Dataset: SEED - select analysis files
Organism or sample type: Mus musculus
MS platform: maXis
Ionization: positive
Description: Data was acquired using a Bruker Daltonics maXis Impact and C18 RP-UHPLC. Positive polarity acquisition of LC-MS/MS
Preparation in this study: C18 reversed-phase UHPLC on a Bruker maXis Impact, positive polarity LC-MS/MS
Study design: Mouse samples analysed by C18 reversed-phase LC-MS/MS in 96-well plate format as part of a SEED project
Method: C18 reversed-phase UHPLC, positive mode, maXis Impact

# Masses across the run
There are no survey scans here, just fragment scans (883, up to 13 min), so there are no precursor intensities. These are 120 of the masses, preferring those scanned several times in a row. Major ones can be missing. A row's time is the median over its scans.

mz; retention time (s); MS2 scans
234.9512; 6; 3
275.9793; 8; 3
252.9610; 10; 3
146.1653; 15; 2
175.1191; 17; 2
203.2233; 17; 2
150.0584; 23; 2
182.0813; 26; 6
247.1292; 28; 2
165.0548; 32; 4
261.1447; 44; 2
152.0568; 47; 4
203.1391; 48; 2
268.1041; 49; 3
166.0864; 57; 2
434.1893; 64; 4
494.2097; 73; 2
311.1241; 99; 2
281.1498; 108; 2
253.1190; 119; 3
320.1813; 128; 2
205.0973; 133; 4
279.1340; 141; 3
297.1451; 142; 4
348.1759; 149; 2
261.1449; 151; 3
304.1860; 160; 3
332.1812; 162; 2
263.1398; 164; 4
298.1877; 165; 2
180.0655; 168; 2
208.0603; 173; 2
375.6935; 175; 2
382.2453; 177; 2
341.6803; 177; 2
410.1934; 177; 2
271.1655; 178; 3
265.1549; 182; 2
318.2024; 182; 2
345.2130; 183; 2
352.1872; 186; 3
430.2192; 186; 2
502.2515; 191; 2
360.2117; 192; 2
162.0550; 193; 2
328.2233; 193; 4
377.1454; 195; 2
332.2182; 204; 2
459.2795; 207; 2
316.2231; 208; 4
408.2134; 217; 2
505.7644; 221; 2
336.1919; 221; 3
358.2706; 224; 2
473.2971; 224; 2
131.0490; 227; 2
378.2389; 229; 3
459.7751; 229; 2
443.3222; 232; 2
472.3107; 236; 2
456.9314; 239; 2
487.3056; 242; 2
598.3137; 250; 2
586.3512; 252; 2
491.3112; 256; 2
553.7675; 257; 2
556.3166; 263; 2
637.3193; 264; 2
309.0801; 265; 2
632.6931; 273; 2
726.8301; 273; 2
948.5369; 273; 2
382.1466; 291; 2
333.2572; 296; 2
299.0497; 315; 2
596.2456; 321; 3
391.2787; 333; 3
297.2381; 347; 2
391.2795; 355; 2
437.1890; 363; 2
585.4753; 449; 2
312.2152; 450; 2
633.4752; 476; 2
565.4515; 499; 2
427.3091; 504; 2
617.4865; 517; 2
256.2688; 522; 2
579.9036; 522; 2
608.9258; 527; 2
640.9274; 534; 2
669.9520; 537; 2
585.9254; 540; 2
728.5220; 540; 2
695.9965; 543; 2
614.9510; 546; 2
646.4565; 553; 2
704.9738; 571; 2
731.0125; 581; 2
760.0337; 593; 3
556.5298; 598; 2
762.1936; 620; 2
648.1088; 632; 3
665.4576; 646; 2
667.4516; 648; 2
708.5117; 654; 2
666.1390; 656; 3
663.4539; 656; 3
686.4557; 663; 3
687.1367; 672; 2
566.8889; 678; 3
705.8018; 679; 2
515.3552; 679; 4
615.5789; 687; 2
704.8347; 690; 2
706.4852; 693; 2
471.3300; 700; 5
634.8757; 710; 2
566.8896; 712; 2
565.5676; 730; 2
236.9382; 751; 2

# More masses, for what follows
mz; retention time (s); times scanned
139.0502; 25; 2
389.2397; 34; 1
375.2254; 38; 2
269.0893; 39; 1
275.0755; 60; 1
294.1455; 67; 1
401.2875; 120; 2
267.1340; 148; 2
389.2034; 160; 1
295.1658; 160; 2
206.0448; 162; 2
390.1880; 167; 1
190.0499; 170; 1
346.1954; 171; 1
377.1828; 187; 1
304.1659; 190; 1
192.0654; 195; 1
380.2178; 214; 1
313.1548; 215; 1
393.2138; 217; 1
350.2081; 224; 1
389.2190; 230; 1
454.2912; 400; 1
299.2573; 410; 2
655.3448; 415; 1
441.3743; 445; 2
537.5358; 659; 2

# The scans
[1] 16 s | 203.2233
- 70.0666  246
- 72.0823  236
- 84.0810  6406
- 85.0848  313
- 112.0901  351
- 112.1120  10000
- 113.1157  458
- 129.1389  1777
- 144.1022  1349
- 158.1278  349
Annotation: [M+H]+ of C10H26N4, probably Spermine, NCCCNCCCCNCCCN. Much of the strong signal is not assigned to this ion.

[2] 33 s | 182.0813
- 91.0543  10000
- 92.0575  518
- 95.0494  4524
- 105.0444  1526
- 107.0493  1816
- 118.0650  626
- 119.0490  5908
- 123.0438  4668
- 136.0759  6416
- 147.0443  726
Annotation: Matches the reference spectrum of Tyrosine. Formula C9H11NO3, ion [M+H]+, structure NC(Cc1ccc(O)cc1)C(=O)O. Stereochemistry is not determined.
Fragment ions: 91.0543: C7H7+ benzyl/tropylium; 95.0494: C6H7O+ (piece *c1ccc(O)cc1); 107.0493: C7H7O+ hydroxybenzyl; 118.0650: C8H8N+ (CH2O2 + H2O lost); 119.0490: C8H7O+ (CH5NO2 lost); 123.0438: C7H7O2+ (C2H5NO lost); 136.0759: C8H10NO+ tyrosine immonium; 147.0443: C9H7O2+ (H2O + NH3 lost)

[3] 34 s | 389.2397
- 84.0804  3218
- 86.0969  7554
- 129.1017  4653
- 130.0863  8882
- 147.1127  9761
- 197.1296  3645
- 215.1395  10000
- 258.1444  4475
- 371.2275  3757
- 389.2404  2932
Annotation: [M+H]+ of C17H32N4O6; a weak lead is glutamylleucyllysine, CC(C)CC(NC(=O)C(N)CCC(=O)O)C(=O)NC(CCCCN)C(=O)O or something close to it. Likely class: Polypeptides.
Ranked candidates for C17H32N4O6 [M+H]+: glutamylleucyllysine, CC(C)CC(NC(=O)C(N)CCC(=O)O)C(=O)NC(CCCCN)C(=O)O (0.21); leucylglutamyllysine, CC(C)CC(N)C(=O)NC(CCC(=O)O)C(=O)NC(CCCCN)C(=O)O (0.09); glutamylisoleucyllysine, CCC(C)C(NC(=O)C(N)CCC(=O)O)C(=O)NC(CCCCN)C(=O)O (0.06); IEK, CCC(C)C(N)C(=O)NC(CCC(=O)O)C(=O)NC(CCCCN)C(=O)O (0.04); none of these (0.60)
Fragment ions: 84.0804: C5H10N+; 86.0969: C5H12N+; 129.1017: C6H13N2O+; 130.0863: C6H12NO2+; 147.1127: C6H15N2O2+; 215.1395: C10H19N2O3+; 258.1444: C11H20N3O4+; 371.2275: C17H31N4O5+ (H2O lost); 389.2404: C17H33N4O6+ (precursor)

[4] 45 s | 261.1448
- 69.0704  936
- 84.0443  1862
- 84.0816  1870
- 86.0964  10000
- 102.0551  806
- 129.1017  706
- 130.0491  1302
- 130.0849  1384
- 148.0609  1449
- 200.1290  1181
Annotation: Formula C11H20N2O5, ion [M+H]+. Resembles Leu-Glu (CC(C)CC(N)C(=O)NC(CCC(=O)O)C(=O)O) but not peak for peak; possibly an isomer. Compound class: Organic acids and derivatives > Carboxylic acids and derivatives.
Fragment ions: 69.0704: C5H9+; 84.0443: C4H6NO+; 84.0816: C5H10N+; 86.0964: C5H12N+; 102.0551: C4H8NO2+; 129.1017: C6H13N2O+; 130.0491: C5H8NO3+; 148.0609: C5H10NO4+

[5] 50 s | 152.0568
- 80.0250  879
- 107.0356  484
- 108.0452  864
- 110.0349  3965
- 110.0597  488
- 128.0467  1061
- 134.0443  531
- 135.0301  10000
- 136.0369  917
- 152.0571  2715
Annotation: guanine, C5H5N5O, [M+H]+, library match (level 2). SMILES Nc1nc(=O)c2[nH]cnc2[nH]1.
Fragment ions: 110.0349: C4H4N3O+ (CH2N2 lost); 135.0301: C5H3N4O+ (NH3 lost); 152.0571: C5H6N5O+ (precursor)

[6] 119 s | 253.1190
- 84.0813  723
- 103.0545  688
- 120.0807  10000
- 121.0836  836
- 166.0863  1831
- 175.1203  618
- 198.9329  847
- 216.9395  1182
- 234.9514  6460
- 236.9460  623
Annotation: [M+H]+ of C12H16N2O4; a weak lead is Ser-phe, NC(CO)C(=O)NC(Cc1ccccc1)C(=O)O or something close to it. Likely class: Carboxylic acids and derivatives.
Ranked candidates for C12H16N2O4 [M+H]+: Ser-phe, NC(CO)C(=O)NC(Cc1ccccc1)C(=O)O (0.35); none of these (0.65)
Fragment ions: 84.0813: C5H10N+; 103.0545: C8H7+; 166.0863: C9H12NO2+ (C3H5NO2 lost)

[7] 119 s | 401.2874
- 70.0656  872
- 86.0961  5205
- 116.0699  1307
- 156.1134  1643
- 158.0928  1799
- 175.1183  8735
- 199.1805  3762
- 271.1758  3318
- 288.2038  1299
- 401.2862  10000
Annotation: [M+H]+ of C18H36N6O4: isoleucylleucylarginine, CCC(C)C(N)C(=O)NC(CC(C)C)C(=O)NC(CCCN=C(N)N)C(=O)O, or an isomer much like it.
Fragment ions: 70.0656: C4H8N+; 86.0961: C5H12N+; 116.0699: C5H10NO2+; 156.1134: C7H14N3O+; 158.0928: C6H12N3O2+; 175.1183: C6H15N4O2+; 199.1805: C11H23N2O+; 271.1758: C12H23N4O3+; 288.2038: C12H26N5O3+; 401.2862: C18H37N6O4+ (precursor)

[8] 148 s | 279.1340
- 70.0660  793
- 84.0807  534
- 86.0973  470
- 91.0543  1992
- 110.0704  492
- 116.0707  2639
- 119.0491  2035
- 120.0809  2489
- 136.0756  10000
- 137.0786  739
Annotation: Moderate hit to tyrosyl-proline, NC(Cc1ccc(O)cc1)C(=O)N1CCCC1C(=O)O; C14H18N2O4 as [M+H]+. The formula is firmer than the structure. Belongs to Carboxylic acids and derivatives.
Fragment ions: 70.0660: C4H8N+; 84.0807: C5H10N+; 86.0973: C5H12N+; 91.0543: C7H7+; 116.0707: C5H10NO2+; 119.0491: C8H7O+; 136.0756: C8H10NO+

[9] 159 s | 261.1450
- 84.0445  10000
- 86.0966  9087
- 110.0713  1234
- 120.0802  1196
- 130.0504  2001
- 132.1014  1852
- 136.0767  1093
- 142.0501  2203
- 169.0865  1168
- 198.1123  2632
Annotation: Formula C11H20N2O5, ion [M+H]+. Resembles gamma-Glutamylleucine (CC(C)CC(NC(=O)CCC(N)C(=O)O)C(=O)O) but not peak for peak; possibly an isomer. Compound class: Carboxylic acids and derivatives.
Fragment ions: 84.0445: C4H6NO+; 86.0966: C5H12N+; 130.0504: C5H8NO3+; 132.1014: C6H14NO2+; 142.0501: C6H8NO3+; 198.1123: C10H16NO3+ (CH5NO2 lost)

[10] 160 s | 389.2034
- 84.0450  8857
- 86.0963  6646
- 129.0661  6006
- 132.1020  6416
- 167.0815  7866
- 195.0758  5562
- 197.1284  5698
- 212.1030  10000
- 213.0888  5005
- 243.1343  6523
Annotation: [M+H]+ of C16H28N4O7; a weak lead is Glu-Gln-Leu, CC(C)CC(NC(=O)C(CCC(N)=O)NC(=O)C(N)CCC(=O)O)C(=O)O or something close to it.
Ranked candidates for C16H28N4O7 [M+H]+: Glu-Gln-Leu, CC(C)CC(NC(=O)C(CCC(N)=O)NC(=O)C(N)CCC(=O)O)C(=O)O (0.19); Gln-Glu-Ile, CCC(C)C(NC(=O)C(CCC(=O)O)NC(=O)C(N)CCC(N)=O)C(=O)O (0.06); Gln-Glu-Leu, CC(C)CC(NC(=O)C(CCC(=O)O)NC(=O)C(N)CCC(N)=O)C(=O)O (0.05); Glu-Gln-Ile, CCC(C)C(NC(=O)C(CCC(N)=O)NC(=O)C(N)CCC(=O)O)C(=O)O (0.04); none of these (0.66)
Fragment ions: 84.0450: C4H6NO+; 86.0963: C5H12N+; 129.0661: C5H9N2O2+; 132.1020: C6H14NO2+; 167.0815: C8H11N2O2+; 195.0758: C9H11N2O3+; 197.1284: C10H17N2O2+; 212.1030: C9H14N3O3+; 213.0888: C12H11N3O+•; 243.1343: C11H19N2O4+

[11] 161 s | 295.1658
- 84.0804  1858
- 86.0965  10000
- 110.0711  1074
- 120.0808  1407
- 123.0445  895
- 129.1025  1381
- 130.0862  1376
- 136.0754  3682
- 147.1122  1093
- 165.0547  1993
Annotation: [M+H]+ of C15H22N2O4; a weak lead is H-Leu-Tyr-OH, CC(C)CC(N)C(=O)NC(Cc1ccc(O)cc1)C(=O)O or something close to it. Likely class: Carboxylic acids and derivatives.
Fragment ions: 84.0804: C5H10N+; 86.0965: C5H12N+; 123.0445: C7H7O2+; 129.1025: C6H13N2O+; 130.0862: C6H12NO2+; 136.0754: C8H10NO+; 147.1122: C6H15N2O2+; 165.0547: C9H9O3+

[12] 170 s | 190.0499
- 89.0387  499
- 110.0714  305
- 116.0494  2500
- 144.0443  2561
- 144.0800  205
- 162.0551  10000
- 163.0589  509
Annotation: C10H7NO3, seen as [M+H]+. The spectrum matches Kynurenic acid, C(=O)(O)c1cc(O)c2ccccc2n1 (MSI level 2). Alternative with the same formula: 1-oxo-1,2-dihydroisoquinoline-3-carboxylic acid (O=C(O)c1cc2ccccc2c(=O)[nH]1). (Organoheterocyclic compounds / Quinolines and derivatives).
Fragment ions: 89.0387: C7H5+; 116.0494: C8H6N+ (C2H2O3 lost); 144.0443: C9H6NO+ (CH2O2 lost); 162.0551: C9H8NO2+ (CO lost)

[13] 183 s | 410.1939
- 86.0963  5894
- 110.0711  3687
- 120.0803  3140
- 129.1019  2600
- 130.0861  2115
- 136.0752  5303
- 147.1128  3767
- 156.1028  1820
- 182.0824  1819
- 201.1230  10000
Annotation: [M+H]+ of C19H27N3O7; a weak lead is Asp-Ile-Tyr, CCC(C)C(NC(=O)C(N)CC(=O)O)C(=O)NC(Cc1ccc(O)cc1)C(=O)O or something close to it.
Ranked candidates for C19H27N3O7 [M+H]+: Asp-Ile-Tyr, CCC(C)C(NC(=O)C(N)CC(=O)O)C(=O)NC(Cc1ccc(O)cc1)C(=O)O (0.31); Asp-Leu-Tyr, CC(C)CC(NC(=O)C(N)CC(=O)O)C(=O)NC(Cc1ccc(O)cc1)C(=O)O (0.08); none of these (0.61)
Fragment ions: 86.0963: C5H12N+; 110.0711: C5H8N3+; 129.1019: C6H13N2O+; 130.0861: C6H12NO2+; 136.0752: C8H10NO+; 147.1128: C6H15N2O2+; 156.1028: C8H14NO2+; 201.1230: C9H17N2O3+

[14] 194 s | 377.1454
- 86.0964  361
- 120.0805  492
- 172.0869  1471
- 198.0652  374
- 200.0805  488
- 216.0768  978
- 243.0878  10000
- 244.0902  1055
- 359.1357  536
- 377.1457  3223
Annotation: Tentative: Riboflavin (C17H20N4O6, [M+H]+), c1(C)cc2c(cc1C)nc1c(=O)[nH]c(=O)nc-1n2CC(O)C(O)C(O)CO, or a close isomer.
Fragment ions: 172.0869: C10H10N3+; 198.0652: C11H8N3O+; 243.0878: C12H11N4O2+; 359.1357: C17H19N4O5+ (H2O lost); 377.1457: C17H21N4O6+ (precursor)

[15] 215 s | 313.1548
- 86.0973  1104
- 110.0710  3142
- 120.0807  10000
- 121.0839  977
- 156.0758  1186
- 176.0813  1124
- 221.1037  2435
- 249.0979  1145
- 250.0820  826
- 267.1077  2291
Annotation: [M+H]+ of C18H20N2O3; probably Phe-Phe, NC(Cc1ccccc1)C(=O)NC(Cc1ccccc1)C(=O)O or a near isomer. Likely class: Carboxylic acids and derivatives.
Fragment ions: 86.0973: C5H12N+; 221.1037: C12H15NO3+•

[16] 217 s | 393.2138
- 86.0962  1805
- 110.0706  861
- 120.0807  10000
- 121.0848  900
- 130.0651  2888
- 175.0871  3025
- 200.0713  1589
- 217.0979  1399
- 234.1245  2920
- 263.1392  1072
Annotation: [M+H]+ of C19H28N4O5; a weak lead is Asn-Phe-Leu, CC(C)CC(NC(=O)C(Cc1ccccc1)NC(=O)C(N)CC(N)=O)C(=O)O or something close to it. Likely class: Polypeptides.
Ranked candidates for C19H28N4O5 [M+H]+: Asn-Phe-Leu, CC(C)CC(NC(=O)C(Cc1ccccc1)NC(=O)C(N)CC(N)=O)C(=O)O (0.32); Asn-Phe-Ile, CCC(C)C(NC(=O)C(Cc1ccccc1)NC(=O)C(N)CC(N)=O)C(=O)O (0.09); none of these (0.59)
Fragment ions: 86.0962: C5H12N+; 110.0706: C5H8N3+; 130.0651: C9H8N+; 175.0871: C10H11N2O+; 200.0713: C12H10NO2+; 217.0979: C12H13N2O2+; 234.1245: C12H16N3O2+; 263.1392: C14H19N2O3+

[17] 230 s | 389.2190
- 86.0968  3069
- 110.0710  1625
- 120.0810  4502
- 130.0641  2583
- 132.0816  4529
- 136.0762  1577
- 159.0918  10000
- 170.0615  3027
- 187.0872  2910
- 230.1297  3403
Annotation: [M+H]+ of C20H28N4O4; a weak lead is CC(C)CC(N)C(=O)NC(C)C(=O)NC(Cc1c[nH]c2ccccc12)C(=O)O or something close to it.
Fragment ions: 86.0968: C5H12N+; 110.0710: C5H8N3+; 132.0816: C9H10N+; 136.0762: C8H10NO+; 159.0918: C10H11N2+; 187.0872: C11H11N2O+

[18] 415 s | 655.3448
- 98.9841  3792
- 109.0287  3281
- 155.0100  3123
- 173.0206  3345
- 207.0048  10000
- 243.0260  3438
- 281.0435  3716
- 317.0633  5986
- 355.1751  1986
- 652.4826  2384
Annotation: A weak lead: PI 21:1, C30H55O13P, [M+H]+.
Fragment ions: 98.9841: H4O4P+; 109.0287: C6H5O2+; 155.0100: C3H8O5P+; 173.0206: C3H10O6P+; 207.0048: C6H8O6P+; 243.0260: C6H12O8P+; 281.0435: C16H9O5+; 317.0633: C9H18O10P+; 355.1751: C18H27O7+

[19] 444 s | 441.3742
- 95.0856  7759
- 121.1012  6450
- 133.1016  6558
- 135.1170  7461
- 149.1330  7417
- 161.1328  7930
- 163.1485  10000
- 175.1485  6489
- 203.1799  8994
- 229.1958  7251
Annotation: Level 2: Soyaspongenol C | C30H48O2 | [M+H]+ | C12(C)CCC3(C)C=CC(C)(C)CC3C1=CCC1C3(C)CCC(O)C(C)(CO)C3CCC12C. (Lipids and lipid-like molecules / Prenol lipids).
Fragment ions: 95.0856: C7H11+; 121.1012: C9H13+; 133.1016: C10H13+; 135.1170: C10H15+; 149.1330: C11H17+; 161.1328: C12H17+; 163.1485: C12H19+; 175.1485: C13H19+; 203.1799: C15H23+; 229.1958: C17H25+

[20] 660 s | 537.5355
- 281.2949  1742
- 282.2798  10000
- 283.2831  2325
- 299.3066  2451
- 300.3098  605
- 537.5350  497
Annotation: [M+H]+ of C34H68N2O2; a weak lead is N-[2-(hexadecanoylamino)ethyl]hexadecanamide, CCCCCCCCCCCCCCCC(=O)NCCNC(=O)CCCCCCCCCCCCCCC or something close to it. Likely class: Fatty Acyls.
Fragment ions: 281.2949: C18H37N2+; 282.2798: C18H36NO+; 299.3066: C18H39N2O+; 537.5350: C34H69N2O2+ (precursor)

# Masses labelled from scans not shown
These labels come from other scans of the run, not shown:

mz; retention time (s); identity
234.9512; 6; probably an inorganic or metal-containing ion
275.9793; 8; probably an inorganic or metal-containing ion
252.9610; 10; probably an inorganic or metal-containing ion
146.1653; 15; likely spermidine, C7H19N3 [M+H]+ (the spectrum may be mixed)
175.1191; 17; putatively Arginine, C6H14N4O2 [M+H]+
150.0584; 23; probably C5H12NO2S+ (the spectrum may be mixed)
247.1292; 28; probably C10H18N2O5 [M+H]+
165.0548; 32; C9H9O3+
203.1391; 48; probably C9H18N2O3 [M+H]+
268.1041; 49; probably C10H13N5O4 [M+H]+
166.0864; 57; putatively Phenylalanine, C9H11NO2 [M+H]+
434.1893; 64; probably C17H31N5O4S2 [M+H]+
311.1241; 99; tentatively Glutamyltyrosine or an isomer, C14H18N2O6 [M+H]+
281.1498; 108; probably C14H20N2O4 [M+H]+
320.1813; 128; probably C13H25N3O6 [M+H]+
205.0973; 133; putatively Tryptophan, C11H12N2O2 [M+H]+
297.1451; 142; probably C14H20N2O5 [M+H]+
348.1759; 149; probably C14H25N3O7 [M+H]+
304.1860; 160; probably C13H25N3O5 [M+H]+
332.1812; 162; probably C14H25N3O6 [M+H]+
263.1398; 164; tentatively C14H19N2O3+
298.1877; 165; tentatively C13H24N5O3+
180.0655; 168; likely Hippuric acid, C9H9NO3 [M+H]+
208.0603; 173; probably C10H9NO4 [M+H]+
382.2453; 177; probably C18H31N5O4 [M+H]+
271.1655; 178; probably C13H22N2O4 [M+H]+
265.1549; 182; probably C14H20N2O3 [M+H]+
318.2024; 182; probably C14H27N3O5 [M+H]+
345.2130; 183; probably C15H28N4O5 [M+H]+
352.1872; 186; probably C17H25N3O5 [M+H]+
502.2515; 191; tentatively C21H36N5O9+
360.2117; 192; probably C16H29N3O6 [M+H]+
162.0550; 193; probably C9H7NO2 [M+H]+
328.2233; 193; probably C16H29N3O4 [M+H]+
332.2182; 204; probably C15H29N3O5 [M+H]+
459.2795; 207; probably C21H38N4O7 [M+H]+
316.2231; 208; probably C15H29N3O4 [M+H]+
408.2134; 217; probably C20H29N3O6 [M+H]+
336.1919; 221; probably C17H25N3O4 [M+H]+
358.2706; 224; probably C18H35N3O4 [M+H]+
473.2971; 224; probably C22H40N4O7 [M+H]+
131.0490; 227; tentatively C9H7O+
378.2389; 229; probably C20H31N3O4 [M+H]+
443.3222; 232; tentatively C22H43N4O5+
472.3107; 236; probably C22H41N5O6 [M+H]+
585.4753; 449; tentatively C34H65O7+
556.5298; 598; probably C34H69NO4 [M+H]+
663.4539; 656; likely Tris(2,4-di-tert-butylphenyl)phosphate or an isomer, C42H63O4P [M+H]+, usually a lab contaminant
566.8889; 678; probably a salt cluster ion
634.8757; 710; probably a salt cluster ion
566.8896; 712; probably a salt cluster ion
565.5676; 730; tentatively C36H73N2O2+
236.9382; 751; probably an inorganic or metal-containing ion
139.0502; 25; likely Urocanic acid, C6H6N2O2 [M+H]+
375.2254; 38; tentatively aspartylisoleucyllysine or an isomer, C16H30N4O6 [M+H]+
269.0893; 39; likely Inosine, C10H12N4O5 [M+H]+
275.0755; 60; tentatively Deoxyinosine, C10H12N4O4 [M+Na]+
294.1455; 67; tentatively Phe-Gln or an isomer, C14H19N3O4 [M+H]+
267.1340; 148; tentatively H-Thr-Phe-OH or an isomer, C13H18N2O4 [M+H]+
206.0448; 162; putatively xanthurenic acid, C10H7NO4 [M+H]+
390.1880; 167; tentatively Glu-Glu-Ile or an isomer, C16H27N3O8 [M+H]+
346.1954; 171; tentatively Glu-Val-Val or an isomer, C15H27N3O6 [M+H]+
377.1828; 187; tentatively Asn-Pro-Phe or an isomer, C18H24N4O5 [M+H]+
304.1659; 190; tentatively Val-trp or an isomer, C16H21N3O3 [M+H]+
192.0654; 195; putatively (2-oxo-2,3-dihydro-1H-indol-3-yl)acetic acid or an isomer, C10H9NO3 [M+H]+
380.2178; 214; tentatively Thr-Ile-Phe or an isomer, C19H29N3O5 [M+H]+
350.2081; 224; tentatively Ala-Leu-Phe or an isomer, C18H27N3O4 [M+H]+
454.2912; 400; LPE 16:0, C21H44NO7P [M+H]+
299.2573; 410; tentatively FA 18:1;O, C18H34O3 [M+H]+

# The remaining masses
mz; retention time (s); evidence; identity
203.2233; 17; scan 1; likely Spermine, C10H26N4 [M+H]+ (the spectrum may be mixed)
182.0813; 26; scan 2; putatively Tyrosine, C9H11NO3 [M+H]+
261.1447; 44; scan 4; tentatively Leu-Glu or an isomer, C11H20N2O5 [M+H]+
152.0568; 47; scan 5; putatively guanine, C5H5N5O [M+H]+
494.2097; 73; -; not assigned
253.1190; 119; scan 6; tentatively Ser-phe or an isomer, C12H16N2O4 [M+H]+
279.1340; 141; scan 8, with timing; tentatively tyrosyl-proline or an isomer, C14H18N2O4 [M+H]+, though it may just be [M+H-H2O]+ of the molecule that gives 297.1451 (C14H20N2O5)
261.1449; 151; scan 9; tentatively gamma-Glutamylleucine or an isomer, C11H20N2O5 [M+H]+
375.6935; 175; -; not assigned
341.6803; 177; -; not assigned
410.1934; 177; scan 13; tentatively Asp-Ile-Tyr or an isomer, C19H27N3O7 [M+H]+
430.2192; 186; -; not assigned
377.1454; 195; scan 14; tentatively Riboflavin or an isomer, C17H20N4O6 [M+H]+
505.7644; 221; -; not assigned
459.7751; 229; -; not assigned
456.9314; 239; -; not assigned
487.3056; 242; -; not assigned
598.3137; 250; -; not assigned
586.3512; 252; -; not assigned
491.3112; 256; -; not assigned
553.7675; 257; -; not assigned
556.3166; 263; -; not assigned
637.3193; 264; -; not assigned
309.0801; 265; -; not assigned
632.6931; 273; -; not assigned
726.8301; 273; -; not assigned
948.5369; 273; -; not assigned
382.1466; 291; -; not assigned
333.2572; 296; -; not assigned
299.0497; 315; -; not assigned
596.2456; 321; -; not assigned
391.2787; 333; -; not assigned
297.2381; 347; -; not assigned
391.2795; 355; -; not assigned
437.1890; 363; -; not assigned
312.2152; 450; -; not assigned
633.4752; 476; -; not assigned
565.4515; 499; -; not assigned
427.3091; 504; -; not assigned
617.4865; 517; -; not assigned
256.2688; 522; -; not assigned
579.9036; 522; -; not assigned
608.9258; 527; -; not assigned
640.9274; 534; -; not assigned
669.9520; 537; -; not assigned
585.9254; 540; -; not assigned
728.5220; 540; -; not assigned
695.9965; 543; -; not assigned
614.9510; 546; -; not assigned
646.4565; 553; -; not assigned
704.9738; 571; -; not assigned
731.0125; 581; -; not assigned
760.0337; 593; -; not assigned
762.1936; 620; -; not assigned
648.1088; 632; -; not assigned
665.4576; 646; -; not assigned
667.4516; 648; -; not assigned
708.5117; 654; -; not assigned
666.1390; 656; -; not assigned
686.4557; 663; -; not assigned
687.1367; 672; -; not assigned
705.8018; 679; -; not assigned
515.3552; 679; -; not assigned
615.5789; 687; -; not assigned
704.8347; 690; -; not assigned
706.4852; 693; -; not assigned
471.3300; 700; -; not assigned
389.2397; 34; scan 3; tentatively glutamylleucyllysine or an isomer, C17H32N4O6 [M+H]+
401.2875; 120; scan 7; isoleucylleucylarginine or an isomer, C18H36N6O4 [M+H]+
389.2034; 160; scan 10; tentatively Glu-Gln-Leu or an isomer, C16H28N4O7 [M+H]+
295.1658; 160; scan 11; tentatively H-Leu-Tyr-OH or an isomer, C15H22N2O4 [M+H]+
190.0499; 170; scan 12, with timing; putatively Kynurenic acid or an isomer, C10H7NO3 [M+H]+, though it may just be [M+H-H2O]+ of the molecule that gives 208.0603 (C10H9NO4)
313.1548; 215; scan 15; likely Phe-Phe or an isomer, C18H20N2O3 [M+H]+
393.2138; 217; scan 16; tentatively Asn-Phe-Leu or an isomer, C19H28N4O5 [M+H]+
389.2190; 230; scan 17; tentatively CC(C)CC(N)C(=O)NC(C)C(=O)NC(Cc1c[nH]c2ccccc12)C(=O)O or an isomer, C20H28N4O4 [M+H]+
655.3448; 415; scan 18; tentatively PI 21:1, C30H55O13P [M+H]+
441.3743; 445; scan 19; putatively Soyaspongenol C, C30H48O2 [M+H]+
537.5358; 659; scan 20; tentatively N-[2-(hexadecanoylamino)ethyl]hexadecanamide or an isomer, C34H68N2O2 [M+H]+, usually a lab contaminant

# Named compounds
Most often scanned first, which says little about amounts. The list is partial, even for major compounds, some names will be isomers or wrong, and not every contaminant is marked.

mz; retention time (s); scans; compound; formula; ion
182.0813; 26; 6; putatively Tyrosine; C9H11NO3; [M+H]+
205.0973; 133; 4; putatively Tryptophan; C11H12N2O2; [M+H]+
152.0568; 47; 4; putatively guanine; C5H5N5O; [M+H]+
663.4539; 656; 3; likely Tris(2,4-di-tert-butylphenyl)phosphate or an isomer, usually a lab contaminant; C42H63O4P; [M+H]+
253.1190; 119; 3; tentatively Ser-phe or an isomer; C12H16N2O4; [M+H]+
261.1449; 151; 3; tentatively gamma-Glutamylleucine or an isomer; C11H20N2O5; [M+H]+
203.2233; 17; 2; likely Spermine (the spectrum may be mixed); C10H26N4; [M+H]+
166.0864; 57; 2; putatively Phenylalanine; C9H11NO2; [M+H]+
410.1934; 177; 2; tentatively Asp-Ile-Tyr or an isomer; C19H27N3O7; [M+H]+
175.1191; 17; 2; putatively Arginine; C6H14N4O2; [M+H]+
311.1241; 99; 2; tentatively Glutamyltyrosine or an isomer; C14H18N2O6; [M+H]+
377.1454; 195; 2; tentatively Riboflavin or an isomer; C17H20N4O6; [M+H]+
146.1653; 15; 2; likely spermidine (the spectrum may be mixed); C7H19N3; [M+H]+
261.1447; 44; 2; tentatively Leu-Glu or an isomer; C11H20N2O5; [M+H]+
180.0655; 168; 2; likely Hippuric acid; C9H9NO3; [M+H]+
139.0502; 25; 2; likely Urocanic acid; C6H6N2O2; [M+H]+
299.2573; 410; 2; tentatively FA 18:1;O; C18H34O3; [M+H]+
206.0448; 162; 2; putatively xanthurenic acid; C10H7NO4; [M+H]+
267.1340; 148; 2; tentatively H-Thr-Phe-OH or an isomer; C13H18N2O4; [M+H]+
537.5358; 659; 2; tentatively N-[2-(hexadecanoylamino)ethyl]hexadecanamide or an isomer, usually a lab contaminant; C34H68N2O2; [M+H]+
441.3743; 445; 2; putatively Soyaspongenol C; C30H48O2; [M+H]+
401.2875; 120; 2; isoleucylleucylarginine or an isomer; C18H36N6O4; [M+H]+
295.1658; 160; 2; tentatively H-Leu-Tyr-OH or an isomer; C15H22N2O4; [M+H]+
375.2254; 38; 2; tentatively aspartylisoleucyllysine or an isomer; C16H30N4O6; [M+H]+
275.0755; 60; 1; tentatively Deoxyinosine; C10H12N4O4; [M+Na]+
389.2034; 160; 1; tentatively Glu-Gln-Leu or an isomer; C16H28N4O7; [M+H]+
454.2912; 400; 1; LPE 16:0; C21H44NO7P; [M+H]+
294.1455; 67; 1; tentatively Phe-Gln or an isomer; C14H19N3O4; [M+H]+
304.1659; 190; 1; tentatively Val-trp or an isomer; C16H21N3O3; [M+H]+
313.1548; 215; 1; likely Phe-Phe or an isomer; C18H20N2O3; [M+H]+
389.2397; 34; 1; tentatively glutamylleucyllysine or an isomer; C17H32N4O6; [M+H]+
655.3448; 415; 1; tentatively PI 21:1; C30H55O13P; [M+H]+
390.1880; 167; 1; tentatively Glu-Glu-Ile or an isomer; C16H27N3O8; [M+H]+
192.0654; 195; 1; putatively (2-oxo-2,3-dihydro-1H-indol-3-yl)acetic acid or an isomer; C10H9NO3; [M+H]+
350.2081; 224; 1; tentatively Ala-Leu-Phe or an isomer; C18H27N3O4; [M+H]+
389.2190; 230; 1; tentatively CC(C)CC(N)C(=O)NC(C)C(=O)NC(Cc1c[nH]c2ccccc12)C(=O)O or an isomer; C20H28N4O4; [M+H]+
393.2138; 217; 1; tentatively Asn-Phe-Leu or an isomer; C19H28N4O5; [M+H]+
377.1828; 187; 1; tentatively Asn-Pro-Phe or an isomer; C18H24N4O5; [M+H]+
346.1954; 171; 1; tentatively Glu-Val-Val or an isomer; C15H27N3O6; [M+H]+
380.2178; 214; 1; tentatively Thr-Ile-Phe or an isomer; C19H29N3O5; [M+H]+
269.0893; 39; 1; likely Inosine; C10H12N4O5; [M+H]+